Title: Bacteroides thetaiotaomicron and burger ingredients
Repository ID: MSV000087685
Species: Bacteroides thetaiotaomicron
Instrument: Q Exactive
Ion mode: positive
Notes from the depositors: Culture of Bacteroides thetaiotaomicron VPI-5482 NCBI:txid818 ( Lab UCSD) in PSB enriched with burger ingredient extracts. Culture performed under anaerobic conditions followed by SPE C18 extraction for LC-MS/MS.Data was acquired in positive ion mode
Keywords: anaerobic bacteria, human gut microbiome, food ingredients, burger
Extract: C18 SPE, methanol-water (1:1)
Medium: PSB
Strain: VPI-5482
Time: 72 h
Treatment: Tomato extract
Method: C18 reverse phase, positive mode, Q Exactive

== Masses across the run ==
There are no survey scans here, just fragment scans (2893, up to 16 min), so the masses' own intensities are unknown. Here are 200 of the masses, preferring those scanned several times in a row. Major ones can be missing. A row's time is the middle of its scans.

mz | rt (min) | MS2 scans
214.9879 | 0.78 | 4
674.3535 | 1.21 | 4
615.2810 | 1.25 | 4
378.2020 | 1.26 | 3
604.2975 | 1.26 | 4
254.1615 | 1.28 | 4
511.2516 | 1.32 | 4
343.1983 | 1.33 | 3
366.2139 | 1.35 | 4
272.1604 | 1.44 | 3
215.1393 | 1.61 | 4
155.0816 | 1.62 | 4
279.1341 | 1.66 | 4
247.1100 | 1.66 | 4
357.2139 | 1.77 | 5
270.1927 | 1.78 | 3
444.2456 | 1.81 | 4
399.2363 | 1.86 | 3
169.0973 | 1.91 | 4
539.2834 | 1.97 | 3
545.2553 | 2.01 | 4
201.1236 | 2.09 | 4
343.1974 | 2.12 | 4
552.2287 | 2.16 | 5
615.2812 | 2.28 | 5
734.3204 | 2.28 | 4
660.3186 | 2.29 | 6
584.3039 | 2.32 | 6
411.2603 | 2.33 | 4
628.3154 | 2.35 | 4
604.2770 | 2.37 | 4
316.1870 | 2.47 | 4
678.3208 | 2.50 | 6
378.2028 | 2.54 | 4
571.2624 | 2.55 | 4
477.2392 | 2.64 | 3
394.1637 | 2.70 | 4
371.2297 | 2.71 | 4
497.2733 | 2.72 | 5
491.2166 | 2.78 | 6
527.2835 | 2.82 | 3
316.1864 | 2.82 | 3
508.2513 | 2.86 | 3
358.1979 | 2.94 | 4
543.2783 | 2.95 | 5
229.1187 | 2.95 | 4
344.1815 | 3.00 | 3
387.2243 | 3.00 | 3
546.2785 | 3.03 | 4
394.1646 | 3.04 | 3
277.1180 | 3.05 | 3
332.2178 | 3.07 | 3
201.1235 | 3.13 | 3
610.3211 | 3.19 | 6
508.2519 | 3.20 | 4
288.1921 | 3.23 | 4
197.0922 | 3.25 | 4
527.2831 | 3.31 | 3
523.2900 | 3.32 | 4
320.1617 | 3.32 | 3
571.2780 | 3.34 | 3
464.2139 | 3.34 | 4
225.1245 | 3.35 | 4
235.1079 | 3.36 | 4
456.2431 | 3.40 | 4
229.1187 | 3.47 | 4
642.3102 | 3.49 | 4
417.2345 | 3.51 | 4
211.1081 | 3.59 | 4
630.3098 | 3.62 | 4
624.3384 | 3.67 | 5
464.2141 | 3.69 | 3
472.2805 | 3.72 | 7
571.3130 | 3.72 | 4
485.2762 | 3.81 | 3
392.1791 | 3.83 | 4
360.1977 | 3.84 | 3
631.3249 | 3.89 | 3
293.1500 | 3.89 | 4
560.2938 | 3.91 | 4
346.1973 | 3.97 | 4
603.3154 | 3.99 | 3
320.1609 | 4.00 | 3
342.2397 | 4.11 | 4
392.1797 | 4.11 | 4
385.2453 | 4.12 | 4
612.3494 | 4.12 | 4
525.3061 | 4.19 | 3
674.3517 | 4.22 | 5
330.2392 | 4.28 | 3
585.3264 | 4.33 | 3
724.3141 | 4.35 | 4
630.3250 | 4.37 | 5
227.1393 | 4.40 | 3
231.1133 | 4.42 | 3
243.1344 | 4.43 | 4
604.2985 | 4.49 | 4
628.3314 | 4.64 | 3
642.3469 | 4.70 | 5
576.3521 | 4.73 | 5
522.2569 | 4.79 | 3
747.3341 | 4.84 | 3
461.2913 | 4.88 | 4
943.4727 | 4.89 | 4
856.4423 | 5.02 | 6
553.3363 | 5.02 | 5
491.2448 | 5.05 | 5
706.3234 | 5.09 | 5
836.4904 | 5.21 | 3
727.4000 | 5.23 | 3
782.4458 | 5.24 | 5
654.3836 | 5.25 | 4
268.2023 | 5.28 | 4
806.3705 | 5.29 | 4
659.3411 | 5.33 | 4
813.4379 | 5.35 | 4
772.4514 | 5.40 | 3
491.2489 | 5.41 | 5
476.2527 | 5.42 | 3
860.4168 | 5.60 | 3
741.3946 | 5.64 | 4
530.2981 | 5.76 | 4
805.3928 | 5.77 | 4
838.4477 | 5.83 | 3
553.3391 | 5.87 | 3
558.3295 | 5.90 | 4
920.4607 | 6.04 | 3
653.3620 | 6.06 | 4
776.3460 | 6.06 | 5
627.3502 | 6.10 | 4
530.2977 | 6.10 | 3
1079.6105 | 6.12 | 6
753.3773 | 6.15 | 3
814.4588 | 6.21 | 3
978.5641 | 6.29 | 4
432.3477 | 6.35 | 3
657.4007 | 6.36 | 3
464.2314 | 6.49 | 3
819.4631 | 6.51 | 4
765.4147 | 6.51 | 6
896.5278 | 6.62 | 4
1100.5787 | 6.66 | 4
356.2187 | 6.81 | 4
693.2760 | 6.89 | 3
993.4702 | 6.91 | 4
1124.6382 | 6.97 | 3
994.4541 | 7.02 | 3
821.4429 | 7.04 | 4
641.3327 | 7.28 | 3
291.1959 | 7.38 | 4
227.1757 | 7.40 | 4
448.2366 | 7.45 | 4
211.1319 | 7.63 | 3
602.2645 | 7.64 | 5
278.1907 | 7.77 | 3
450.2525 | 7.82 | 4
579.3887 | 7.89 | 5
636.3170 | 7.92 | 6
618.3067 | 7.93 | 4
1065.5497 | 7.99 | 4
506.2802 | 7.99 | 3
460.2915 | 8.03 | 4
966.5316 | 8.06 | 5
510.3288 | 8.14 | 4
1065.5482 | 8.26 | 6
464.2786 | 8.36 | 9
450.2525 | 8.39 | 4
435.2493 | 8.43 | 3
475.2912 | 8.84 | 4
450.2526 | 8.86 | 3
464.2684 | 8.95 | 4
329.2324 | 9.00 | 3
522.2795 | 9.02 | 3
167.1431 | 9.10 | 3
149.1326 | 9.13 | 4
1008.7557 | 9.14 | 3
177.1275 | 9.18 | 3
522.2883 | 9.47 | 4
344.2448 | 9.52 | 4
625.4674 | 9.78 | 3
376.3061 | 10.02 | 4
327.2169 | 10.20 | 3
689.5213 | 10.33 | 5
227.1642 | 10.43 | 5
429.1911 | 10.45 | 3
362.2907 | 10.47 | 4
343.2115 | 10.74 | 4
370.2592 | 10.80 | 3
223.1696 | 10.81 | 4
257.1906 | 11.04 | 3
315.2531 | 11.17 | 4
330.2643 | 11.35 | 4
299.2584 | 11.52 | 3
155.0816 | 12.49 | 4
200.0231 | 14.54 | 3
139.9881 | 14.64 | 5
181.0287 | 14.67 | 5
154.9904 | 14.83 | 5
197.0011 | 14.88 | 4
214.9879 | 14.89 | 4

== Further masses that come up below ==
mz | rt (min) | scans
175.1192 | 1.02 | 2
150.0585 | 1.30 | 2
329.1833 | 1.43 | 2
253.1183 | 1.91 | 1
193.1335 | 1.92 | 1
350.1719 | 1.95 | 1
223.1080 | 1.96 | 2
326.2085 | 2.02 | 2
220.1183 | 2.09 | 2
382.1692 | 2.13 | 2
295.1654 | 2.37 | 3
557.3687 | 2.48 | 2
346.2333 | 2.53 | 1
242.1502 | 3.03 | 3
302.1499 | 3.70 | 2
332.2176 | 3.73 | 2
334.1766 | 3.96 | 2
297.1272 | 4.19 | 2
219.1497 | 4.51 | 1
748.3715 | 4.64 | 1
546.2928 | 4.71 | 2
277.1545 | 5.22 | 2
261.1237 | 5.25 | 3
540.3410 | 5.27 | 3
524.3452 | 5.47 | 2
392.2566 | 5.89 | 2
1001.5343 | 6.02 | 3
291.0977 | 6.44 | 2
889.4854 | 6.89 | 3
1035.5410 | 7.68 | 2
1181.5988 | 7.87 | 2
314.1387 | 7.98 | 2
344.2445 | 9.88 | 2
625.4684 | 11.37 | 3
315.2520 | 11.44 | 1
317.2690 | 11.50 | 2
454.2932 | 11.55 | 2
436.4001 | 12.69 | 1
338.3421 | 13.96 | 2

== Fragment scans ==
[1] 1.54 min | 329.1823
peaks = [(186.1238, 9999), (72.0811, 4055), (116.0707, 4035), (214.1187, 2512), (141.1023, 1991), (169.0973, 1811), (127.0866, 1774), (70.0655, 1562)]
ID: [M+H]+ of C14H24N4O5; a weak lead is Asn-Val-Pro, CC(C)C(NC(=O)C(N)CC(N)=O)C(=O)N1CCCC1C(=O)O or something close to it. Estimated probability 0.62.
Fragment ions: 70.0655 C4H8N+; 72.0811 C4H10N+; 116.0707 C5H10NO2+; 127.0866 C6H11N2O+; 141.1023 C7H13N2O+ (loss of C7H12N2O4); 169.0973 C8H13N2O2+ (loss of C6H12N2O3); 186.1238 C8H16N3O2+ (loss of C6H9NO3); 214.1187 C9H16N3O3+ (loss of C5H9NO2)

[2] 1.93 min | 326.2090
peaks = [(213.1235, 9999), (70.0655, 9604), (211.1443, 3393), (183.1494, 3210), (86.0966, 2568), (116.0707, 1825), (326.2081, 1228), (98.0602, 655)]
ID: [M+H]+ of C16H27N3O4; a weak lead is Ile-Pro-Pro, CCC(C)C(N)C(=O)N1CCCC1C(=O)N1CCCC1C(=O)O or something close to it. Estimated probability 0.57.
Fragment ions: 70.0655 C4H8N+; 86.0966 C5H12N+; 98.0602 C5H8NO+; 116.0707 C5H10NO2+; 183.1494 C10H19N2O+ (loss of C6H9NO3); 211.1443 C11H19N2O2+ (loss of C5H9NO2); 213.1235 C10H17N2O3+ (loss of C6H11NO); 326.2081 C16H28N3O4+ precursor

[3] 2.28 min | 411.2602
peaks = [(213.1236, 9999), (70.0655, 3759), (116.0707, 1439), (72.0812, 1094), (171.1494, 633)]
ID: Likely CC(C)C(N)C(=O)NC(C(=O)N1CCCC1C(=O)N1CCCC1C(=O)O)C(C)C or a close isomer (C20H34N4O5, [M+H]+). Estimated probability 0.76.
Fragment ions: 70.0655 C4H8N+; 72.0812 C4H10N+; 116.0707 C5H10NO2+; 171.1494 C9H19N2O+; 213.1236 C10H17N2O3+ (loss of C10H18N2O2)

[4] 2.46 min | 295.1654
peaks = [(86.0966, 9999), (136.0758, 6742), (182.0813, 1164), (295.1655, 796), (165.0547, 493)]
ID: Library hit: Ile-Tyr; C15H22N2O4; [M+H]+; CCC(C)C(N)C(=O)NC(Cc1ccc(O)cc1)C(=O)O. No standard was run, so an isomer is possible.
Fragment ions: 86.0966 C5H12N+; 136.0758 C8H10NO+ (loss of C7H13NO3); 165.0547 C9H9O3+ (loss of C6H14N2O); 182.0813 C9H12NO3+ (loss of C6H11NO); 295.1655 C15H23N2O4+ precursor

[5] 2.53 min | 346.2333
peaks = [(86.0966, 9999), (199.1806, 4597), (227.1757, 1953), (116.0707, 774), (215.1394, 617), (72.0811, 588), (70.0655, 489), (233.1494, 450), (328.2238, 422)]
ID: [M+H]+ of C16H31N3O5; a weak lead is Leu-Leu-Thr, CC(C)CC(N)C(=O)NC(CC(C)C)C(=O)NC(C(=O)O)C(C)O or something close to it. Estimated probability 0.50.
Fragment ions: 70.0655 C4H8N+; 72.0811 C4H10N+; 86.0966 C5H12N+; 116.0707 C5H10NO2+; 199.1806 C11H23N2O+ (loss of C5H9NO4); 215.1394 C10H19N2O3+ (loss of C6H13NO2); 227.1757 C12H23N2O2+ (loss of C4H9NO3); 233.1494 C10H21N2O4+ (loss of C6H11NO); 328.2238 C16H30N3O4+ (loss of H2O)

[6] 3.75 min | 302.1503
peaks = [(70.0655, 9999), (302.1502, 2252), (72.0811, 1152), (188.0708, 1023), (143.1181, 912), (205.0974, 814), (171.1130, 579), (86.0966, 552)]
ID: Likely prolyltryptophan, O=C(O)C(Cc1c[nH]c2ccccc12)NC(=O)C1CCCN1 or a close isomer (C16H19N3O3, [M+H]+). Estimated probability 0.71. Likely class: Carboxylic acids and derivatives.
Fragment ions: 70.0655 C4H8N+; 72.0811 C4H10N+; 86.0966 C5H12N+; 143.1181 C7H15N2O+ (loss of C9H5NO2); 171.1130 C8H15N2O2+ (loss of C8H5NO); 188.0708 C11H10NO2+ (loss of C5H10N2O); 205.0974 C11H13N2O2+ (loss of C5H7NO); 302.1502 C16H20N3O3+ precursor

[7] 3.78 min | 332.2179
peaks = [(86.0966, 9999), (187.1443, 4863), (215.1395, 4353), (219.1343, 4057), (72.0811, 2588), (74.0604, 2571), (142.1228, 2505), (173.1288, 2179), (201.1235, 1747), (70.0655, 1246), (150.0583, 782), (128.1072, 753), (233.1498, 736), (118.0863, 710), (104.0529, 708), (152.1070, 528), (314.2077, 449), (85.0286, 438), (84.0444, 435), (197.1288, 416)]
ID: [M+H]+ of C15H29N3O5; a weak lead is Ile-Thr-Val, CCC(C)C(N)C(=O)NC(C(=O)NC(C(=O)O)C(C)C)C(C)O or something close to it. Estimated probability 0.52.
Candidates for C15H29N3O5 [M+H]+, with the chance of each: Ile-Thr-Val, CCC(C)C(N)C(=O)NC(C(=O)NC(C(=O)O)C(C)C)C(C)O, p=0.41; Leu-Thr-Val, CC(C)CC(N)C(=O)NC(C(=O)NC(C(=O)O)C(C)C)C(C)O, p=0.07; something else, p=0.52
Fragment ions: 70.0655 C4H8N+; 72.0811 C4H10N+; 74.0604 C3H8NO+; 84.0444 C4H6NO+; 85.0286 C4H5O2+; 86.0966 C5H12N+; 118.0863 C5H12NO2+; 128.1072 C7H14NO+; 142.1228 C8H16NO+ (loss of C7H14N2O4); 152.1070 C9H14NO+ (loss of C6H16N2O4); 173.1288 C8H17N2O2+ (loss of C7H13NO3); 187.1443 C9H19N2O2+ (loss of C6H11NO3); 197.1288 C10H17N2O2+ (loss of C5H13NO3); 201.1235 C9H17N2O3+ (loss of C6H13NO2); 215.1395 C10H19N2O3+ (loss of C5H11NO2); 219.1343 C9H19N2O4+ (loss of C6H11NO); 233.1498 C10H21N2O4+ (loss of C5H9NO); 314.2077 C15H28N3O4+ (loss of H2O)

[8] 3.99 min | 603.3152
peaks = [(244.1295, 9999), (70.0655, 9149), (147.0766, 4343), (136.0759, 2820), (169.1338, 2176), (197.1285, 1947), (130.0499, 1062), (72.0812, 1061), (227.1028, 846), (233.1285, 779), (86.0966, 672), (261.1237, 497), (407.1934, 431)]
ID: Likely CC(C)C(N)C(=O)N1CCCC1C(=O)NC(Cc1ccc(O)cc1)C(=O)N1CCCC1C(=O)NC(CCC(N)=O)C(=O)O or a close isomer (C29H42N6O8, [M+H]+). Estimated probability 0.78.
Fragment ions: 70.0655 C4H8N+; 72.0812 C4H10N+; 86.0966 C5H12N+; 130.0499 C5H8NO3+; 136.0759 C8H10NO+; 147.0766 C5H11N2O3+; 169.1338 C9H17N2O+; 197.1285 C10H17N2O2+; 227.1028 C10H15N2O4+; 233.1285 C13H17N2O2+; 244.1295 C10H18N3O4+; 261.1237 C14H17N2O3+; 407.1934 C19H27N4O6+ (loss of C10H16N2O2)

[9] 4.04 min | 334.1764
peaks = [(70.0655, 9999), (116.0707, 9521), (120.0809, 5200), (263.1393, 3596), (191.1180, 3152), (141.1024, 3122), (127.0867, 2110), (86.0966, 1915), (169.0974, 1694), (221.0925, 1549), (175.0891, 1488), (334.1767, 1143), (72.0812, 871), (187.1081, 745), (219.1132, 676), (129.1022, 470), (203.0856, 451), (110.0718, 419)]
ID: [M+H]+ of C17H23N3O4; a weak lead is Ala-Phe-Pro, CC(N)C(=O)NC(Cc1ccccc1)C(=O)N1CCCC1C(=O)O or something close to it. Estimated probability 0.52.
Candidates for C17H23N3O4 [M+H]+, with the chance of each: Ala-Phe-Pro, CC(N)C(=O)NC(Cc1ccccc1)C(=O)N1CCCC1C(=O)O, p=0.26; Ala-Pro-Phe, CC(N)C(=O)N1CCCC1C(=O)NC(Cc1ccccc1)C(=O)O, p=0.22; something else, p=0.52
Fragment ions: 70.0655 C4H8N+; 72.0812 C4H10N+; 86.0966 C5H12N+; 110.0718 C5H8N3+; 116.0707 C5H10NO2+; 120.0809 C8H10N+; 127.0867 C6H11N2O+; 129.1022 C6H13N2O+; 141.1024 C7H13N2O+ (loss of C10H11NO3); 169.0974 C8H13N2O2+ (loss of C9H11NO2); 187.1081 C8H15N2O3+ (loss of C9H9NO); 191.1180 C11H15N2O+ (loss of C6H9NO3); 203.0856 C16H11+; 219.1132 C12H15N2O2+ (loss of C5H9NO2); 221.0925 C11H13N2O3+ (loss of C6H11NO); 263.1393 C14H19N2O3+ (loss of C3H5NO); 334.1767 C17H24N3O4+ precursor

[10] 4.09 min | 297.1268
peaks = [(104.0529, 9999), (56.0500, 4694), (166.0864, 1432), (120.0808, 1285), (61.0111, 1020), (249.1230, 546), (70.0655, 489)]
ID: Putatively H-Met-Phe-OH (C14H20N2O3S, [M+H]+): CSCCC(N)C(=O)NC(Cc1ccccc1)C(=O)O.
Fragment ions: 56.0500 C3H6N+; 61.0111 C2H5S+; 70.0655 C4H8N+; 104.0529 C4H10NS+ (piece *C(N)CCSC); 120.0808 C8H10N+ phenylalanine immonium; 166.0864 C9H12NO2+ (piece *NC(Cc1ccccc1)C(=O)O); 249.1230 C13H17N2O3+ (loss of CH4S)

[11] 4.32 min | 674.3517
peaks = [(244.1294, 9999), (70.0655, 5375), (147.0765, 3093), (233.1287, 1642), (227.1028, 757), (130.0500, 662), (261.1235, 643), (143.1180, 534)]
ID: [M+H]+ of C32H47N7O9; a weak lead is CC(N)C(=O)NC(C(=O)N1CCCC1C(=O)NC(Cc1ccc(O)cc1)C(=O)N1CCCC1C(=O)NC(CCC(N)=O)C(=O)O)C(C)C or something close to it. Estimated probability 0.52.
Candidates for C32H47N7O9 [M+H]+, with the chance of each: CC(N)C(=O)NC(C(=O)N1CCCC1C(=O)NC(Cc1ccc(O)cc1)C(=O)N1CCCC1C(=O)NC(CCC(N)=O)C(=O)O)C(C)C, p=0.38; something else, p=0.62
Fragment ions: 70.0655 C4H8N+; 130.0500 C5H8NO3+; 143.1180 C7H15N2O+; 147.0765 C5H11N2O3+; 227.1028 C10H15N2O4+; 233.1287 C13H17N2O2+; 244.1294 C10H18N3O4+; 261.1235 C14H17N2O3+

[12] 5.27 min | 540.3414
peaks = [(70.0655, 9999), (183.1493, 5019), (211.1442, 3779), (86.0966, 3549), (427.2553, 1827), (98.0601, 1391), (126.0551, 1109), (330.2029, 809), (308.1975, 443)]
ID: [M+H]+ of C26H45N5O7; a weak lead is CCC(C)C(N)C(=O)N1CCCC1C(=O)N1CCCC1C(=O)NC(CC(C)C)C(=O)NC(C(=O)O)C(C)O or something close to it. Estimated probability 0.52.
Candidates for C26H45N5O7 [M+H]+, with the chance of each: CCC(C)C(N)C(=O)N1CCCC1C(=O)N1CCCC1C(=O)NC(CC(C)C)C(=O)NC(C(=O)O)C(C)O, p=0.28; CCC(C)C(N)C(=O)N1CCCC1C(=O)N1CCCC1C(=O)NC(C(=O)NC(C(=O)O)C(C)O)C(C)CC (in silico), p=0.03; CC(C)CC(N)C(=O)N1CCCC1C(=O)N1CCCC1C(=O)NC(CC(C)C)C(=O)NC(C(=O)O)C(C)O (in silico), p=0.03; something else, p=0.66
Fragment ions: 70.0655 C4H8N+; 86.0966 C5H12N+; 98.0601 C5H8NO+; 126.0551 C6H8NO2+; 183.1493 C10H19N2O+; 211.1442 C11H19N2O2+; 308.1975 C16H26N3O3+; 330.2029 C15H28N3O5+; 427.2553 C20H35N4O6+ (loss of C6H11NO)

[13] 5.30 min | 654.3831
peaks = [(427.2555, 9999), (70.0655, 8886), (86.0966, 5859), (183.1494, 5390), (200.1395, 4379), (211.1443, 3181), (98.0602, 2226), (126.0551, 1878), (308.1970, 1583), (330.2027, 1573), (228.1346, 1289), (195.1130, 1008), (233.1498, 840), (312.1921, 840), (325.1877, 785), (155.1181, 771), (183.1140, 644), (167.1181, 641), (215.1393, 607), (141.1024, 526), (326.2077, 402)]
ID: [M+H]+ of C30H51N7O9; a weak lead is CCC(C)C(NC(=O)C(N)CC(N)=O)C(=O)N1CCCC1C(=O)N1CCCC1C(=O)NC(CC(C)C)C(=O)NC(C(=O)O)C(C)O or something close to it. Estimated probability 0.52. Likely class: Polypeptides.
Fragment ions: 70.0655 C4H8N+; 86.0966 C5H12N+; 98.0602 C5H8NO+; 126.0551 C6H8NO2+; 141.1024 C7H13N2O+; 155.1181 C8H15N2O+; 167.1181 C9H15N2O+; 183.1140 C9H15N2O2+; 183.1494 C10H19N2O+; 195.1130 C10H15N2O2+; 200.1395 C9H18N3O2+; 211.1443 C11H19N2O2+; 215.1393 C10H19N2O3+; 228.1346 C10H18N3O3+; 233.1498 C10H21N2O4+; 308.1970 C16H26N3O3+; 312.1921 C15H26N3O4+; 325.1877 C15H25N4O4+; 326.2077 C16H28N3O4+; 330.2027 C15H28N3O5+; 427.2555 C20H35N4O6+

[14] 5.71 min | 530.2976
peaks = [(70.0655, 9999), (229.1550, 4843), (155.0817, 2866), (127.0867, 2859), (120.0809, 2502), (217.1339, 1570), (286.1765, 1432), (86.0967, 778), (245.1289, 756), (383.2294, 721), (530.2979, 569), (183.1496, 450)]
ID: [M+H]+ of C27H39N5O6; a weak lead is CCC(C)C(NC(=O)C1CCCN1C(=O)CNC(=O)C1CCCN1C(=O)C(N)Cc1ccccc1)C(=O)O or something close to it. Estimated probability 0.53.
Candidates for C27H39N5O6 [M+H]+, with the chance of each: CCC(C)C(NC(=O)C1CCCN1C(=O)CNC(=O)C1CCCN1C(=O)C(N)Cc1ccccc1)C(=O)O, p=0.40; CC(C)CC(NC(=O)C1CCCN1C(=O)CNC(=O)C1CCCN1C(=O)C(N)Cc1ccccc1)C(=O)O (in silico), p=0.04; something else, p=0.56
Fragment ions: 70.0655 C4H8N+; 86.0967 C5H12N+; 120.0809 C8H10N+; 127.0867 C6H11N2O+; 155.0817 C7H11N2O2+; 183.1496 C10H19N2O+; 217.1339 C13H17N2O+; 229.1550 C11H21N2O3+; 245.1289 C14H17N2O2+; 286.1765 C13H24N3O4+; 383.2294 C18H31N4O5+ (loss of C9H9NO); 530.2979 C27H40N5O6+ precursor

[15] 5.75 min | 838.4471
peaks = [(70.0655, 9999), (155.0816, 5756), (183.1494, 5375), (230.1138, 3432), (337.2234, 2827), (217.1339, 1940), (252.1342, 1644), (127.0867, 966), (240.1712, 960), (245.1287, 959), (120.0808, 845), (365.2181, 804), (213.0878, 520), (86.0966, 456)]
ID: [M+H]+ of C41H59N9O10; a weak lead is CCC(C)C(NC(=O)C1CCCN1C(=O)CNC(=O)C1CCCN1C(=O)C(Cc1ccccc1)NC(=O)C1CCCN1)C(=O)N1CCCC1C(=O)NC(CC(N)=O)C(=O)O or something close to it. Estimated probability 0.51. Likely class: Peptidomimetics.
Candidates for C41H59N9O10 [M+H]+, with the chance of each: CCC(C)C(NC(=O)C1CCCN1C(=O)CNC(=O)C1CCCN1C(=O)C(Cc1ccccc1)NC(=O)C1CCCN1)C(=O)N1CCCC1C(=O)NC(CC(N)=O)C(=O)O, p=0.42; CC(C)CC(NC(=O)C1CCCN1C(=O)CNC(=O)C1CCCN1C(=O)C(Cc1ccccc1)NC(=O)C1CCCN1)C(=O)N1CCCC1C(=O)NC(CC(N)=O)C(=O)O (in silico), p=0.03; something else, p=0.55
Fragment ions: 70.0655 C4H8N+; 86.0966 C5H12N+; 120.0808 C8H10N+; 127.0867 C6H11N2O+; 155.0816 C7H11N2O2+; 183.1494 C10H19N2O+; 217.1339 C13H17N2O+; 230.1138 C9H16N3O4+; 240.1712 C12H22N3O2+; 245.1287 C14H17N2O2+; 252.1342 C12H18N3O3+

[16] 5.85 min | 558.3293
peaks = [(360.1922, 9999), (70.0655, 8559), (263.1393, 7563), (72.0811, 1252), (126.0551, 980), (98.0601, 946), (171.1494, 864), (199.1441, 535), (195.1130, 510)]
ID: Likely CC(C)C(N)C(=O)NC(C(=O)N1CCCC1C(=O)N1CCCC1C(=O)NC(Cc1ccccc1)C(=O)O)C(C)C or a close isomer (C29H43N5O6, [M+H]+). Estimated probability 0.78.
Fragment ions: 70.0655 C4H8N+; 72.0811 C4H10N+; 98.0601 C5H8NO+; 126.0551 C6H8NO2+; 171.1494 C9H19N2O+; 195.1130 C10H15N2O2+; 199.1441 C10H19N2O2+; 263.1393 C14H19N2O3+; 360.1922 C19H26N3O4+ (loss of C10H18N2O2)

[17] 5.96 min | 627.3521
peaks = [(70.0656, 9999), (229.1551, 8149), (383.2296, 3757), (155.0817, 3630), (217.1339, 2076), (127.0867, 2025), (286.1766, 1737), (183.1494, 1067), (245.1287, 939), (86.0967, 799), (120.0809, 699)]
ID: Likely Isoleucine, L-prolyl-phenylalanyl-prolylglycyl-prolyl-, CCC(C)C(NC(=O)C1CCCN1C(=O)CNC(=O)C1CCCN1C(=O)C(Cc1ccccc1)NC(=O)C1CCCN1)C(=O)O or a close isomer (C32H46N6O7, [M+H]+). Estimated probability 0.74. Likely class: Polypeptides.
Fragment ions: 70.0656 C4H8N+; 86.0967 C5H12N+; 120.0809 C8H10N+; 127.0867 C6H11N2O+; 155.0817 C7H11N2O2+; 183.1494 C10H19N2O+; 217.1339 C13H17N2O+; 229.1551 C11H21N2O3+; 245.1287 C14H17N2O2+; 286.1766 C13H24N3O4+; 383.2296 C18H31N4O5+

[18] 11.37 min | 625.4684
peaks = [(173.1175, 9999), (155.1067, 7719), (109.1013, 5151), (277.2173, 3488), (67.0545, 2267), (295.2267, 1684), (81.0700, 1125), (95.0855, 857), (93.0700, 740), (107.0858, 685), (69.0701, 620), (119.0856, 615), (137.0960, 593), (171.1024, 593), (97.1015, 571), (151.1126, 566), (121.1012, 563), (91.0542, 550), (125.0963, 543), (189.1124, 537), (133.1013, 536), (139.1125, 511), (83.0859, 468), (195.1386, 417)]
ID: Tentatively the lipid FA 18:2;O2 (C18H32O4, [2M+H]+). This ion alone may not settle the call. Estimated probability 0.50.
Fragment ions: 67.0545 C5H7+; 69.0701 C5H9+; 81.0700 C6H9+; 83.0859 C6H11+; 91.0542 C7H7+; 93.0700 C7H9+; 95.0855 C7H11+; 97.1015 C7H13+; 107.0858 C8H11+; 109.1013 C8H13+; 119.0856 C9H11+; 121.1012 C9H13+; 125.0963 C8H13O+; 133.1013 C10H13+; 137.0960 C9H13O+; 139.1125 C9H15O+; 151.1126 C10H15O+; 155.1067 C9H15O2+; 171.1024 C9H15O3+; 173.1175 C9H17O3+; 189.1124 C9H17O4+; 195.1386 C12H19O2+; 277.2173 C18H29O2+; 295.2267 C18H31O3+

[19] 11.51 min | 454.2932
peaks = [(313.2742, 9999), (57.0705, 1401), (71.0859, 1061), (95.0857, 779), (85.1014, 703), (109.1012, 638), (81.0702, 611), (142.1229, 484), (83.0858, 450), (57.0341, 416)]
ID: Fragments are those of a lysophosphatidylethanolamine. Mass fits LPE 16:0, C21H44NO7P, as [M+H]+. The spectrum gives chain length, not branching or attachment site.
Fragment ions: 57.0341 C3H5O+; 57.0705 C4H9+; 71.0859 C5H11+; 81.0702 C6H9+; 83.0858 C6H11+; 85.1014 C6H13+; 95.0857 C7H11+; 109.1012 C8H13+; 142.1229 C8H16NO+; 313.2742 C19H37O3+ (loss of C2H8NO4P)

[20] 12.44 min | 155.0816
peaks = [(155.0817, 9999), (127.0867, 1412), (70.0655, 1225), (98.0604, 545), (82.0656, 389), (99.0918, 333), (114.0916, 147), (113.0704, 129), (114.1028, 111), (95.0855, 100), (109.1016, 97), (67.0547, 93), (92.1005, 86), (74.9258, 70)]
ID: Likely Cyclo-prolylglycine, O=C1NCC(=O)N2CCCC12 or a close isomer (C7H10N2O2, [M+H]+). Estimated probability 0.75.
Candidates for C7H10N2O2 [M+H]+, with the chance of each: Cyclo-prolylglycine, O=C1NCC(=O)N2CCCC12, p=0.46; something else, p=0.54
Fragment ions: 67.0547 C5H7+ (loss of C2H4N2O2); 70.0655 C4H8N+ (loss of C3H3NO2); 82.0656 C5H8N+ (loss of C2H3NO2); 98.0604 C5H8NO+ (loss of C2H3NO); 99.0918 C5H11N2+ (loss of C2O2); 113.0704 C5H9N2O+ (loss of C2H2O); 127.0867 C6H11N2O+ (loss of CO); 155.0817 C7H11N2O2+ precursor

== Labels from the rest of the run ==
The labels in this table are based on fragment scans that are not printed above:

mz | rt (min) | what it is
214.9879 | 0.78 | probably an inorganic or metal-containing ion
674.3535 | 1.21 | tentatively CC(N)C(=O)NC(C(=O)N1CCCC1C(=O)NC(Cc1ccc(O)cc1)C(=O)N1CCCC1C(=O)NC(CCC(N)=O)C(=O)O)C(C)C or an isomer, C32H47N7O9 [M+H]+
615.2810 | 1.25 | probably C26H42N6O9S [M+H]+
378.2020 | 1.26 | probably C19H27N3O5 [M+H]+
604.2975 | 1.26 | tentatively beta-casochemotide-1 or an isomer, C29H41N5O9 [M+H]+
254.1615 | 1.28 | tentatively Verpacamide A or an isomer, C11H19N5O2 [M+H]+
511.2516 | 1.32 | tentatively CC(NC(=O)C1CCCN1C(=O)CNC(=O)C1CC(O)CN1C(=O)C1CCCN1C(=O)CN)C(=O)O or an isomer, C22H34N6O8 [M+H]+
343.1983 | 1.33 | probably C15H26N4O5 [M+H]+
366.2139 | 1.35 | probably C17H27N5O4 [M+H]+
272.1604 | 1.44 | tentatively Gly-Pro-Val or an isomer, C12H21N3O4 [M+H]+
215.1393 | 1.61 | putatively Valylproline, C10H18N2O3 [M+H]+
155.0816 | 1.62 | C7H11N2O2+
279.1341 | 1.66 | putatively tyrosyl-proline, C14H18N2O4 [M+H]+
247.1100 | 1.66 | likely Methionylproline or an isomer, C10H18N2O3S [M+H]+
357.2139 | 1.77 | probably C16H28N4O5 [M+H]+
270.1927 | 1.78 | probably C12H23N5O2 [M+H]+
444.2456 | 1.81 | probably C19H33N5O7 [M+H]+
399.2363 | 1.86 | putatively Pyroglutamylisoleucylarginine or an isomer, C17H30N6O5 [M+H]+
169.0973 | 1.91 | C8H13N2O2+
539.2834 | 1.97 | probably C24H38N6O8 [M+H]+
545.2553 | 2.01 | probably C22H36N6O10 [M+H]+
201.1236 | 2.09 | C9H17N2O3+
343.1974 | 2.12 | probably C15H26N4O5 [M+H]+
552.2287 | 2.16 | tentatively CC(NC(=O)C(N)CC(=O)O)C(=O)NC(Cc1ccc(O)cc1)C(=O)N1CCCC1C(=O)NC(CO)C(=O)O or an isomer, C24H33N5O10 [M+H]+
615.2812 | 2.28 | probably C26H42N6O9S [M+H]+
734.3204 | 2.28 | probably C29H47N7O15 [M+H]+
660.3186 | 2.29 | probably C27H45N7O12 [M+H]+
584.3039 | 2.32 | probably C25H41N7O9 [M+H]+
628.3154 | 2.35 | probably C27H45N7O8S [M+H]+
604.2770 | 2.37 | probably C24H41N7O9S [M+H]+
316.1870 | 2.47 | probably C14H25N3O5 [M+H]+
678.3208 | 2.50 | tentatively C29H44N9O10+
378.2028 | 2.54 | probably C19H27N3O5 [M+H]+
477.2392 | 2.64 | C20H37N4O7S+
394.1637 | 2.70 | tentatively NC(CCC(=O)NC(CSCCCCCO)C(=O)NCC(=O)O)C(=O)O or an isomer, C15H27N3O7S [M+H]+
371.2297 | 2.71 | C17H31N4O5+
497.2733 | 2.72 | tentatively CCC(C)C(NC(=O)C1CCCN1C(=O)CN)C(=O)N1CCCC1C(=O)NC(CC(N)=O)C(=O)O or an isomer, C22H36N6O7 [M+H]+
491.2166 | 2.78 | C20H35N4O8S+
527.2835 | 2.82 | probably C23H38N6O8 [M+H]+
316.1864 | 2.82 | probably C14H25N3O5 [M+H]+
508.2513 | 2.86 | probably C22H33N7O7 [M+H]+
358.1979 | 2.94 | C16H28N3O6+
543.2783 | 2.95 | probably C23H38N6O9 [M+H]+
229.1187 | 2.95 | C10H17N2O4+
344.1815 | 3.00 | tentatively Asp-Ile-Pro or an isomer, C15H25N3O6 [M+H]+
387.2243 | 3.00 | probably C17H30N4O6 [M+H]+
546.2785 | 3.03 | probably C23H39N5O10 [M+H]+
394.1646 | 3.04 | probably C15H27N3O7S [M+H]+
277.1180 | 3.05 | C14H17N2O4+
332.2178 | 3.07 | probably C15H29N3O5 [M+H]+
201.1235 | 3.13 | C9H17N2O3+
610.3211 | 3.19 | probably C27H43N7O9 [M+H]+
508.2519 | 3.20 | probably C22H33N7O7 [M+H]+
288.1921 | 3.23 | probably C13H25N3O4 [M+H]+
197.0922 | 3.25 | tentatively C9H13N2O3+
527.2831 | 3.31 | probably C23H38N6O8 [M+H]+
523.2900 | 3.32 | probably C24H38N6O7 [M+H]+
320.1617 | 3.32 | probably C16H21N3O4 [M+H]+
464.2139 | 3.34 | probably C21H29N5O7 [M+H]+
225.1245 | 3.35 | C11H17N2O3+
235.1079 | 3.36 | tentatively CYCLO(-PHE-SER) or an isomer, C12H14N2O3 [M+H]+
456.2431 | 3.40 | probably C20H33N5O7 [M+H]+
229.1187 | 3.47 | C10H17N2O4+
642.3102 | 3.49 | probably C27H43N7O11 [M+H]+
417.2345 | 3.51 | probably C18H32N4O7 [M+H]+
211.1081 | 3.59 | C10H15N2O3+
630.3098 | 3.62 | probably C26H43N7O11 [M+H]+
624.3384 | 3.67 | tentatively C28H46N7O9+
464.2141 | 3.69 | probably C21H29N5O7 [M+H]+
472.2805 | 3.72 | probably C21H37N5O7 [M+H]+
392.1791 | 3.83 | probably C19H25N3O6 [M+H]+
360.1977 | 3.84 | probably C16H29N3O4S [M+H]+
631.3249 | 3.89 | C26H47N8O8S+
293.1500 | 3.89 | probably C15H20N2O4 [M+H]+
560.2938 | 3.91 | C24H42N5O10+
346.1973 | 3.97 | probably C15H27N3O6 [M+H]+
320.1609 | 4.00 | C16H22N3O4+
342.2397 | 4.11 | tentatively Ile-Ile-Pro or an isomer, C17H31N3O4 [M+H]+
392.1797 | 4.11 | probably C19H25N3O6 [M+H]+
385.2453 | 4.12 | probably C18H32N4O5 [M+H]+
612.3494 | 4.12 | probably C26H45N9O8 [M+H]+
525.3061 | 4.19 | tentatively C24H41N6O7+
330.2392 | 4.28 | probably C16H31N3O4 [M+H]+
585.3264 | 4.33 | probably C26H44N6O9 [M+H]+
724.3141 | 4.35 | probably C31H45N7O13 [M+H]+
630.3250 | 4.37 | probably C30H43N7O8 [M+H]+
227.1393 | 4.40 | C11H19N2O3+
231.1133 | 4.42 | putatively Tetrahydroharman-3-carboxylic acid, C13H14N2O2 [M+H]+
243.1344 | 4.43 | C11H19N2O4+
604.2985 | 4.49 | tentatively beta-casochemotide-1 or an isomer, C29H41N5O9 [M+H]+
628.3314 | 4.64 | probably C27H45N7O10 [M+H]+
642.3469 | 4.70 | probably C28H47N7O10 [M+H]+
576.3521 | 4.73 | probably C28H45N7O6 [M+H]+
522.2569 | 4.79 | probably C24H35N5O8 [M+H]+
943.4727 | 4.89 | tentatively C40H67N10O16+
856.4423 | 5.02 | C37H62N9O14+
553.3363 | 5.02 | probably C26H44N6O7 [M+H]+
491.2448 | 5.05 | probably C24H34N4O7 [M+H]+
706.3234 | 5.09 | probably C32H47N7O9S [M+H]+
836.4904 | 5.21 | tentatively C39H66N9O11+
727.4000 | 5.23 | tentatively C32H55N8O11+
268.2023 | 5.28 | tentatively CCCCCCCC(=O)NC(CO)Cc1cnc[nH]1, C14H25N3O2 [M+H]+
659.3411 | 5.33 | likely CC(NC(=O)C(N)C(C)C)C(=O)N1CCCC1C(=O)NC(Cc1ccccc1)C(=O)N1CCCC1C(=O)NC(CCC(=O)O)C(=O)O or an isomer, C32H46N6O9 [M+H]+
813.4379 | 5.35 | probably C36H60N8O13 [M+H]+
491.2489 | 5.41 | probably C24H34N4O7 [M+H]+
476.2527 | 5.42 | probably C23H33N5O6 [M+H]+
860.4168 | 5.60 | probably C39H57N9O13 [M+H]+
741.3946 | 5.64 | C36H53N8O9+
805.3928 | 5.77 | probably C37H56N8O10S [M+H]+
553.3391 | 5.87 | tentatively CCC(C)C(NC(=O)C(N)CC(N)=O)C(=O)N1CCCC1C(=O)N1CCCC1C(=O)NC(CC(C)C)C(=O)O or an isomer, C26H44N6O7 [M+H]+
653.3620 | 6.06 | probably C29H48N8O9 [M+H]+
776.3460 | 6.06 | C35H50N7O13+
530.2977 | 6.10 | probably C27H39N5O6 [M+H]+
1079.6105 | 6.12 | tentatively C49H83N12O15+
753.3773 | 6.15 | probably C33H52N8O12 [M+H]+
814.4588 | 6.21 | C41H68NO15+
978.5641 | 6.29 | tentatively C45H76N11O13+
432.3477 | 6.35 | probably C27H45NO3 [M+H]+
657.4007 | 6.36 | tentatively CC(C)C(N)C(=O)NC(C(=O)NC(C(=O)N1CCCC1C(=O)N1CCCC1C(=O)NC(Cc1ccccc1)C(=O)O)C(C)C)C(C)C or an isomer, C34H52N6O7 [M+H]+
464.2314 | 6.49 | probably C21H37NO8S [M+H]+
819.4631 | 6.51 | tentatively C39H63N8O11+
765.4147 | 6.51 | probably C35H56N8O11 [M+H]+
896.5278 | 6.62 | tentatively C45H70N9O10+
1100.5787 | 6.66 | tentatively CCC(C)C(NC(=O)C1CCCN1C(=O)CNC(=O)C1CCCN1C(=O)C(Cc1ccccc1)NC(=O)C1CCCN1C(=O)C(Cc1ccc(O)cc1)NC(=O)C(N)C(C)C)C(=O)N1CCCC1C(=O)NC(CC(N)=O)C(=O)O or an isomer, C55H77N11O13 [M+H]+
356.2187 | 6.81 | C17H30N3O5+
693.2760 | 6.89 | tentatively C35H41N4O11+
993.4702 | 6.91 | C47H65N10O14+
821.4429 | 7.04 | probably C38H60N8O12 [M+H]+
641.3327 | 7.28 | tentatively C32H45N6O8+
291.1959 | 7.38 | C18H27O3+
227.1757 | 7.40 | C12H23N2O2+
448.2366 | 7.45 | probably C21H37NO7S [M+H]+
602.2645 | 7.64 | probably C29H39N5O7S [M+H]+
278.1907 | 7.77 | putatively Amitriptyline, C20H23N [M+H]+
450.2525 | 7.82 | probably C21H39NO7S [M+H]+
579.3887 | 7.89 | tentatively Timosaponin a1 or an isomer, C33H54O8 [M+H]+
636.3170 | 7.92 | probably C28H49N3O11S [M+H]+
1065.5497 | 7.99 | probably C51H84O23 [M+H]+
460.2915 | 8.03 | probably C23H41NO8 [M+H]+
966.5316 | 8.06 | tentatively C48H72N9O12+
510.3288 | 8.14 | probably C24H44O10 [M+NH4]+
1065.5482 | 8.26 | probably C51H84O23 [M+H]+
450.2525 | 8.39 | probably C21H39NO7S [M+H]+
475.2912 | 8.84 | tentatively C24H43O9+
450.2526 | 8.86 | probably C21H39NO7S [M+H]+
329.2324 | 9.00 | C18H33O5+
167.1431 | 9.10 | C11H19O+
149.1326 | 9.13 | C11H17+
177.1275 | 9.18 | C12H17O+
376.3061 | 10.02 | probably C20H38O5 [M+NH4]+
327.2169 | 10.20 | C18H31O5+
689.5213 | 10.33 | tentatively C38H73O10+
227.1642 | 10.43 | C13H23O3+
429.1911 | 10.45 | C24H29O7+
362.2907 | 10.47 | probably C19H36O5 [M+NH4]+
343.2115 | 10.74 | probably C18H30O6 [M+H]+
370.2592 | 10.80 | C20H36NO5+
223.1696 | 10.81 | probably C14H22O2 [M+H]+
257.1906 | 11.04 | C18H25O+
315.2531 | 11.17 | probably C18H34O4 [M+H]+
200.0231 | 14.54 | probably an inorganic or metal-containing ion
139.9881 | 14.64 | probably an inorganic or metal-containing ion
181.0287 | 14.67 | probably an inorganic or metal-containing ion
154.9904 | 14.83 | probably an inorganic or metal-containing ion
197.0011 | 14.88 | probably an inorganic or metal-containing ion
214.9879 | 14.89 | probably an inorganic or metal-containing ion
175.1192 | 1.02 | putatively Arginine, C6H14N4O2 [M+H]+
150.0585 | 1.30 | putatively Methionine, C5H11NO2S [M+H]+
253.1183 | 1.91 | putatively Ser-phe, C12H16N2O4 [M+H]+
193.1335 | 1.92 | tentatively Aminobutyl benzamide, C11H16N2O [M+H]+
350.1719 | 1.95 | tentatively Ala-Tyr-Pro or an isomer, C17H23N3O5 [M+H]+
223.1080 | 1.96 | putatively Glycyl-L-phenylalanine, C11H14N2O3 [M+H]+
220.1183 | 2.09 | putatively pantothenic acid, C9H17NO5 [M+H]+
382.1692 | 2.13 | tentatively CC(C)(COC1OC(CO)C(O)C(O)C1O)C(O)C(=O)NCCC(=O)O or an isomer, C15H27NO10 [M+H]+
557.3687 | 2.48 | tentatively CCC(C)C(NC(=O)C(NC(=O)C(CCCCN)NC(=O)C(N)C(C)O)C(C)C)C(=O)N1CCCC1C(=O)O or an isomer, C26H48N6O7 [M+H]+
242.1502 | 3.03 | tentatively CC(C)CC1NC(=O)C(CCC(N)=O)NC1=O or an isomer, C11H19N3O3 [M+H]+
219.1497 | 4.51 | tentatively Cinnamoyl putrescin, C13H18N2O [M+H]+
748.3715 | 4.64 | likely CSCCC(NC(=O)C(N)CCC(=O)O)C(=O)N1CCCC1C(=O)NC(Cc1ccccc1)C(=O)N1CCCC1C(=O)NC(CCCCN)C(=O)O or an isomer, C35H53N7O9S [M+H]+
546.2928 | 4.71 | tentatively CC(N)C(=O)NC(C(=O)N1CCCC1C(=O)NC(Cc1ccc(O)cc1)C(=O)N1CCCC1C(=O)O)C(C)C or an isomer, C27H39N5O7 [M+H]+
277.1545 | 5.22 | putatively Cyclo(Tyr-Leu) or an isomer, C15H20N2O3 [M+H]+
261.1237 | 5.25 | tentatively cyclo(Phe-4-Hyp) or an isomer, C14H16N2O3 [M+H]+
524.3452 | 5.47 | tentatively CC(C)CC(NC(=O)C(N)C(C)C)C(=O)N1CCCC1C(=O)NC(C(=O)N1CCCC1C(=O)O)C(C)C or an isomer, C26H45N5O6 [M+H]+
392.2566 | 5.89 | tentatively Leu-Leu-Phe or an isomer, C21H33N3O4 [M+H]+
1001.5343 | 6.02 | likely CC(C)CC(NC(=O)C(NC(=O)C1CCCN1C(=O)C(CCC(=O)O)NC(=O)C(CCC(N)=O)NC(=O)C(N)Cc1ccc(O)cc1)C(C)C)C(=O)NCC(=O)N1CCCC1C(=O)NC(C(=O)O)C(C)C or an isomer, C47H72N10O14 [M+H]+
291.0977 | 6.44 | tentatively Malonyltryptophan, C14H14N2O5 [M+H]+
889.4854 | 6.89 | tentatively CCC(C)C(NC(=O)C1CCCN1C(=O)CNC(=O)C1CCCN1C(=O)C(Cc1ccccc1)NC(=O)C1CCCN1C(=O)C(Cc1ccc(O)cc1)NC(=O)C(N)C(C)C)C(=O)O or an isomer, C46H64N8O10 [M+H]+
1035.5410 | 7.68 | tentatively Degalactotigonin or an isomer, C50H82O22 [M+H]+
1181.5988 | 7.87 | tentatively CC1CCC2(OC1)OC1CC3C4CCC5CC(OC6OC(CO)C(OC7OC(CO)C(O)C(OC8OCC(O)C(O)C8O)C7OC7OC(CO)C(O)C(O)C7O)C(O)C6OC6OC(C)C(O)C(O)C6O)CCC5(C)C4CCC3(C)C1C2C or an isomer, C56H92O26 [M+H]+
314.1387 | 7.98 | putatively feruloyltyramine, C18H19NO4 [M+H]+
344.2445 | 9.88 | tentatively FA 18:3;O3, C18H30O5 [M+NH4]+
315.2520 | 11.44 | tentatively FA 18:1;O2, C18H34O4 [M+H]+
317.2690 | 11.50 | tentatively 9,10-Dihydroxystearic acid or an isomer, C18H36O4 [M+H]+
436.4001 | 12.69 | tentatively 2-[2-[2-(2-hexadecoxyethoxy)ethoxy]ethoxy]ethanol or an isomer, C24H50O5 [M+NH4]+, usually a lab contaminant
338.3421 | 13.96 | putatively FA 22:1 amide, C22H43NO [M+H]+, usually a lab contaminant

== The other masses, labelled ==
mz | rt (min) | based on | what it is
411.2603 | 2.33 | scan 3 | likely CC(C)C(N)C(=O)NC(C(=O)N1CCCC1C(=O)N1CCCC1C(=O)O)C(C)C or an isomer, C20H34N4O5 [M+H]+
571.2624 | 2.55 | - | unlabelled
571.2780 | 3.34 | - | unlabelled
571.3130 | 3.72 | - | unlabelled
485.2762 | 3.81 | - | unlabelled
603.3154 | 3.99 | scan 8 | likely CC(C)C(N)C(=O)N1CCCC1C(=O)NC(Cc1ccc(O)cc1)C(=O)N1CCCC1C(=O)NC(CCC(N)=O)C(=O)O or an isomer, C29H42N6O8 [M+H]+
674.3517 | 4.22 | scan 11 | tentatively CC(N)C(=O)NC(C(=O)N1CCCC1C(=O)NC(Cc1ccc(O)cc1)C(=O)N1CCCC1C(=O)NC(CCC(N)=O)C(=O)O)C(C)C or an isomer, C32H47N7O9 [M+H]+
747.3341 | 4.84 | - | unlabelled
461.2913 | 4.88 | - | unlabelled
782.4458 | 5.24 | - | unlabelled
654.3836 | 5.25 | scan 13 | tentatively CCC(C)C(NC(=O)C(N)CC(N)=O)C(=O)N1CCCC1C(=O)N1CCCC1C(=O)NC(CC(C)C)C(=O)NC(C(=O)O)C(C)O or an isomer, C30H51N7O9 [M+H]+
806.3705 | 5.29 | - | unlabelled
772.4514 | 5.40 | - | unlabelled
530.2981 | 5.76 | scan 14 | tentatively CCC(C)C(NC(=O)C1CCCN1C(=O)CNC(=O)C1CCCN1C(=O)C(N)Cc1ccccc1)C(=O)O or an isomer, C27H39N5O6 [M+H]+
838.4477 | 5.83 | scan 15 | tentatively CCC(C)C(NC(=O)C1CCCN1C(=O)CNC(=O)C1CCCN1C(=O)C(Cc1ccccc1)NC(=O)C1CCCN1)C(=O)N1CCCC1C(=O)NC(CC(N)=O)C(=O)O or an isomer, C41H59N9O10 [M+H]+
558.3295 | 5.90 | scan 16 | likely CC(C)C(N)C(=O)NC(C(=O)N1CCCC1C(=O)N1CCCC1C(=O)NC(Cc1ccccc1)C(=O)O)C(C)C or an isomer, C29H43N5O6 [M+H]+
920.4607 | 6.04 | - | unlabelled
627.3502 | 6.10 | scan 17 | likely Isoleucine, L-prolyl-phenylalanyl-prolylglycyl-prolyl- or an isomer, C32H46N6O7 [M+H]+
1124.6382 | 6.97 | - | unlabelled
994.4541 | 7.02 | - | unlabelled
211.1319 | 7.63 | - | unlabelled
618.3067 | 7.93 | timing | probably [M+H-H2O]+ of the molecule that gives 636.3170 (C28H49N3O11S)
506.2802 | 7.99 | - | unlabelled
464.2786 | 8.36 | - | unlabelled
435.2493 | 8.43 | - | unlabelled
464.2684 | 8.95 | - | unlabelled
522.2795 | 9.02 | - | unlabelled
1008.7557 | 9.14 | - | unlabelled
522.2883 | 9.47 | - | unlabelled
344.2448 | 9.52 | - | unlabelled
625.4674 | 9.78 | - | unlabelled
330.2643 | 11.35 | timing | probably [M+NH4]+ of the molecule that gives 625.4684 (tentatively FA 18:2;O2)
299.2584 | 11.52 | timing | probably [M+H-H2O]+ of the molecule that gives 317.2690 (tentatively 9,10-Dihydroxystearic acid or an isomer)
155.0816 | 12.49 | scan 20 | likely Cyclo-prolylglycine or an isomer, C7H10N2O2 [M+H]+
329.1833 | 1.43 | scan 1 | tentatively Asn-Val-Pro or an isomer, C14H24N4O5 [M+H]+
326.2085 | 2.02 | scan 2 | tentatively Ile-Pro-Pro or an isomer, C16H27N3O4 [M+H]+
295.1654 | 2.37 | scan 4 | putatively Ile-Tyr or an isomer, C15H22N2O4 [M+H]+
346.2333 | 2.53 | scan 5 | tentatively Leu-Leu-Thr or an isomer, C16H31N3O5 [M+H]+
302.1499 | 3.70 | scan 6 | likely prolyltryptophan or an isomer, C16H19N3O3 [M+H]+
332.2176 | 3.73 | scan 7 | tentatively Ile-Thr-Val or an isomer, C15H29N3O5 [M+H]+
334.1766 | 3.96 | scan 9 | tentatively Ala-Phe-Pro or an isomer, C17H23N3O4 [M+H]+
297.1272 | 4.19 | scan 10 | putatively H-Met-Phe-OH, C14H20N2O3S [M+H]+
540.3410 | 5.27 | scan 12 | tentatively CCC(C)C(N)C(=O)N1CCCC1C(=O)N1CCCC1C(=O)NC(CC(C)C)C(=O)NC(C(=O)O)C(C)O or an isomer, C26H45N5O7 [M+H]+
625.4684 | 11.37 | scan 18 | tentatively FA 18:2;O2, C18H32O4 [2M+H]+
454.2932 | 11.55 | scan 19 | LPE 16:0, C21H44NO7P [M+H]+

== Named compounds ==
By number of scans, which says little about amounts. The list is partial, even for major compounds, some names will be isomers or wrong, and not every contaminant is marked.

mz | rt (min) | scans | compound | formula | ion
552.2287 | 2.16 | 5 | tentatively CC(NC(=O)C(N)CC(=O)O)C(=O)NC(Cc1ccc(O)cc1)C(=O)N1CCCC1C(=O)NC(CO)C(=O)O or an isomer | C24H33N5O10 | [M+H]+
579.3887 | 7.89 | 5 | tentatively Timosaponin a1 or an isomer | C33H54O8 | [M+H]+
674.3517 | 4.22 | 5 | tentatively CC(N)C(=O)NC(C(=O)N1CCCC1C(=O)NC(Cc1ccc(O)cc1)C(=O)N1CCCC1C(=O)NC(CCC(N)=O)C(=O)O)C(C)C or an isomer | C32H47N7O9 | [M+H]+
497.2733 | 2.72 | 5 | tentatively CCC(C)C(NC(=O)C1CCCN1C(=O)CN)C(=O)N1CCCC1C(=O)NC(CC(N)=O)C(=O)O or an isomer | C22H36N6O7 | [M+H]+
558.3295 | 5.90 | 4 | likely CC(C)C(N)C(=O)NC(C(=O)N1CCCC1C(=O)N1CCCC1C(=O)NC(Cc1ccccc1)C(=O)O)C(C)C or an isomer | C29H43N5O6 | [M+H]+
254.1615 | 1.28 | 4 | tentatively Verpacamide A or an isomer | C11H19N5O2 | [M+H]+
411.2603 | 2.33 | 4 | likely CC(C)C(N)C(=O)NC(C(=O)N1CCCC1C(=O)N1CCCC1C(=O)O)C(C)C or an isomer | C20H34N4O5 | [M+H]+
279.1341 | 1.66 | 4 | putatively tyrosyl-proline | C14H18N2O4 | [M+H]+
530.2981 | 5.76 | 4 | tentatively CCC(C)C(NC(=O)C1CCCN1C(=O)CNC(=O)C1CCCN1C(=O)C(N)Cc1ccccc1)C(=O)O or an isomer | C27H39N5O6 | [M+H]+
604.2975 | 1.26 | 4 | tentatively beta-casochemotide-1 or an isomer | C29H41N5O9 | [M+H]+
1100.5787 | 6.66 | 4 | tentatively CCC(C)C(NC(=O)C1CCCN1C(=O)CNC(=O)C1CCCN1C(=O)C(Cc1ccccc1)NC(=O)C1CCCN1C(=O)C(Cc1ccc(O)cc1)NC(=O)C(N)C(C)C)C(=O)N1CCCC1C(=O)NC(CC(N)=O)C(=O)O or an isomer | C55H77N11O13 | [M+H]+
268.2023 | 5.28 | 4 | tentatively CCCCCCCC(=O)NC(CO)Cc1cnc[nH]1 | C14H25N3O2 | [M+H]+
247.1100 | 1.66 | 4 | likely Methionylproline or an isomer | C10H18N2O3S | [M+H]+
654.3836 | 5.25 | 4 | tentatively CCC(C)C(NC(=O)C(N)CC(N)=O)C(=O)N1CCCC1C(=O)N1CCCC1C(=O)NC(CC(C)C)C(=O)NC(C(=O)O)C(C)O or an isomer | C30H51N7O9 | [M+H]+
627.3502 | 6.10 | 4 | likely Isoleucine, L-prolyl-phenylalanyl-prolylglycyl-prolyl- or an isomer | C32H46N6O7 | [M+H]+
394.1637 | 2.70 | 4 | tentatively NC(CCC(=O)NC(CSCCCCCO)C(=O)NCC(=O)O)C(=O)O or an isomer | C15H27N3O7S | [M+H]+
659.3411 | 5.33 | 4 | likely CC(NC(=O)C(N)C(C)C)C(=O)N1CCCC1C(=O)NC(Cc1ccccc1)C(=O)N1CCCC1C(=O)NC(CCC(=O)O)C(=O)O or an isomer | C32H46N6O9 | [M+H]+
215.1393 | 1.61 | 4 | putatively Valylproline | C10H18N2O3 | [M+H]+
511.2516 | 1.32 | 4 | tentatively CC(NC(=O)C1CCCN1C(=O)CNC(=O)C1CC(O)CN1C(=O)C1CCCN1C(=O)CN)C(=O)O or an isomer | C22H34N6O8 | [M+H]+
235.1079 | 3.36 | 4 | tentatively CYCLO(-PHE-SER) or an isomer | C12H14N2O3 | [M+H]+
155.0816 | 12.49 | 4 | likely Cyclo-prolylglycine or an isomer | C7H10N2O2 | [M+H]+
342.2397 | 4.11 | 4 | tentatively Ile-Ile-Pro or an isomer | C17H31N3O4 | [M+H]+
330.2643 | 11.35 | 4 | tentatively FA 18:2;O2 | C18H32O4 | probably [M+NH4]+
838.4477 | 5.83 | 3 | tentatively CCC(C)C(NC(=O)C1CCCN1C(=O)CNC(=O)C1CCCN1C(=O)C(Cc1ccccc1)NC(=O)C1CCCN1)C(=O)N1CCCC1C(=O)NC(CC(N)=O)C(=O)O or an isomer | C41H59N9O10 | [M+H]+
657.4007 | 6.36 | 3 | tentatively CC(C)C(N)C(=O)NC(C(=O)NC(C(=O)N1CCCC1C(=O)N1CCCC1C(=O)NC(Cc1ccccc1)C(=O)O)C(C)C)C(C)C or an isomer | C34H52N6O7 | [M+H]+
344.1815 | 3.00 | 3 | tentatively Asp-Ile-Pro or an isomer | C15H25N3O6 | [M+H]+
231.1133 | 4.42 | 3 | putatively Tetrahydroharman-3-carboxylic acid | C13H14N2O2 | [M+H]+
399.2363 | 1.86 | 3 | putatively Pyroglutamylisoleucylarginine or an isomer | C17H30N6O5 | [M+H]+
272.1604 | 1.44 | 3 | tentatively Gly-Pro-Val or an isomer | C12H21N3O4 | [M+H]+
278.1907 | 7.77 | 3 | putatively Amitriptyline | C20H23N | [M+H]+
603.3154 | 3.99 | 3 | likely CC(C)C(N)C(=O)N1CCCC1C(=O)NC(Cc1ccc(O)cc1)C(=O)N1CCCC1C(=O)NC(CCC(N)=O)C(=O)O or an isomer | C29H42N6O8 | [M+H]+
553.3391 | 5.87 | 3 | tentatively CCC(C)C(NC(=O)C(N)CC(N)=O)C(=O)N1CCCC1C(=O)N1CCCC1C(=O)NC(CC(C)C)C(=O)O or an isomer | C26H44N6O7 | [M+H]+
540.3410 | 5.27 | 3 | tentatively CCC(C)C(N)C(=O)N1CCCC1C(=O)N1CCCC1C(=O)NC(CC(C)C)C(=O)NC(C(=O)O)C(C)O or an isomer | C26H45N5O7 | [M+H]+
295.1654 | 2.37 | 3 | putatively Ile-Tyr or an isomer | C15H22N2O4 | [M+H]+
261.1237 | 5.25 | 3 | tentatively cyclo(Phe-4-Hyp) or an isomer | C14H16N2O3 | [M+H]+
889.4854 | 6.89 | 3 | tentatively CCC(C)C(NC(=O)C1CCCN1C(=O)CNC(=O)C1CCCN1C(=O)C(Cc1ccccc1)NC(=O)C1CCCN1C(=O)C(Cc1ccc(O)cc1)NC(=O)C(N)C(C)C)C(=O)O or an isomer | C46H64N8O10 | [M+H]+
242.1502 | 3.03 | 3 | tentatively CC(C)CC1NC(=O)C(CCC(N)=O)NC1=O or an isomer | C11H19N3O3 | [M+H]+
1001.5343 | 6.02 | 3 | likely CC(C)CC(NC(=O)C(NC(=O)C1CCCN1C(=O)C(CCC(=O)O)NC(=O)C(CCC(N)=O)NC(=O)C(N)Cc1ccc(O)cc1)C(C)C)C(=O)NCC(=O)N1CCCC1C(=O)NC(C(=O)O)C(C)C or an isomer | C47H72N10O14 | [M+H]+
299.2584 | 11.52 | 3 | tentatively 9,10-Dihydroxystearic acid or an isomer | C18H36O4 | probably [M+H-H2O]+
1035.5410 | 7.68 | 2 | tentatively Degalactotigonin or an isomer | C50H82O22 | [M+H]+
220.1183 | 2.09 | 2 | putatively pantothenic acid | C9H17NO5 | [M+H]+
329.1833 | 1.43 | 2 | tentatively Asn-Val-Pro or an isomer | C14H24N4O5 | [M+H]+
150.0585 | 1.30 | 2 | putatively Methionine | C5H11NO2S | [M+H]+
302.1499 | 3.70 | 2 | likely prolyltryptophan or an isomer | C16H19N3O3 | [M+H]+
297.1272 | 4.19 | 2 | putatively H-Met-Phe-OH | C14H20N2O3S | [M+H]+
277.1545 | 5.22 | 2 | putatively Cyclo(Tyr-Leu) or an isomer | C15H20N2O3 | [M+H]+
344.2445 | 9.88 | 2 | tentatively FA 18:3;O3 | C18H30O5 | [M+NH4]+
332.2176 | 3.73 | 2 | tentatively Ile-Thr-Val or an isomer | C15H29N3O5 | [M+H]+
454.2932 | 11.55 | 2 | LPE 16:0 | C21H44NO7P | [M+H]+
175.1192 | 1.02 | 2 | putatively Arginine | C6H14N4O2 | [M+H]+
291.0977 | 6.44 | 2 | tentatively Malonyltryptophan | C14H14N2O5 | [M+H]+
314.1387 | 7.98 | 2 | putatively feruloyltyramine | C18H19NO4 | [M+H]+
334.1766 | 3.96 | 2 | tentatively Ala-Phe-Pro or an isomer | C17H23N3O4 | [M+H]+
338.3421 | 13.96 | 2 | putatively FA 22:1 amide, usually a lab contaminant | C22H43NO | [M+H]+
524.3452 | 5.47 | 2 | tentatively CC(C)CC(NC(=O)C(N)C(C)C)C(=O)N1CCCC1C(=O)NC(C(=O)N1CCCC1C(=O)O)C(C)C or an isomer | C26H45N5O6 | [M+H]+
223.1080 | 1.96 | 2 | putatively Glycyl-L-phenylalanine | C11H14N2O3 | [M+H]+
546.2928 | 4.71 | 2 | tentatively CC(N)C(=O)NC(C(=O)N1CCCC1C(=O)NC(Cc1ccc(O)cc1)C(=O)N1CCCC1C(=O)O)C(C)C or an isomer | C27H39N5O7 | [M+H]+
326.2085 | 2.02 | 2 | tentatively Ile-Pro-Pro or an isomer | C16H27N3O4 | [M+H]+
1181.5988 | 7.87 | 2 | tentatively CC1CCC2(OC1)OC1CC3C4CCC5CC(OC6OC(CO)C(OC7OC(CO)C(O)C(OC8OCC(O)C(O)C8O)C7OC7OC(CO)C(O)C(O)C7O)C(O)C6OC6OC(C)C(O)C(O)C6O)CCC5(C)C4CCC3(C)C1C2C or an isomer | C56H92O26 | [M+H]+
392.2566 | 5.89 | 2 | tentatively Leu-Leu-Phe or an isomer | C21H33N3O4 | [M+H]+
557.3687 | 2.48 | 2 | tentatively CCC(C)C(NC(=O)C(NC(=O)C(CCCCN)NC(=O)C(N)C(C)O)C(C)C)C(=O)N1CCCC1C(=O)O or an isomer | C26H48N6O7 | [M+H]+
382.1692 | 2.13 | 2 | tentatively CC(C)(COC1OC(CO)C(O)C(O)C1O)C(O)C(=O)NCCC(=O)O or an isomer | C15H27NO10 | [M+H]+
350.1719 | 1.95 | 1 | tentatively Ala-Tyr-Pro or an isomer | C17H23N3O5 | [M+H]+
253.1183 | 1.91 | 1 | putatively Ser-phe | C12H16N2O4 | [M+H]+
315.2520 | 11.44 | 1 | tentatively FA 18:1;O2 | C18H34O4 | [M+H]+
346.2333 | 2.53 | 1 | tentatively Leu-Leu-Thr or an isomer | C16H31N3O5 | [M+H]+
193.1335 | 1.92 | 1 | tentatively Aminobutyl benzamide | C11H16N2O | [M+H]+
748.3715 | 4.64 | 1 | likely CSCCC(NC(=O)C(N)CCC(=O)O)C(=O)N1CCCC1C(=O)NC(Cc1ccccc1)C(=O)N1CCCC1C(=O)NC(CCCCN)C(=O)O or an isomer | C35H53N7O9S | [M+H]+
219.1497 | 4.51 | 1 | tentatively Cinnamoyl putrescin | C13H18N2O | [M+H]+
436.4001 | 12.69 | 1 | tentatively 2-[2-[2-(2-hexadecoxyethoxy)ethoxy]ethoxy]ethanol or an isomer, usually a lab contaminant | C24H50O5 | [M+NH4]+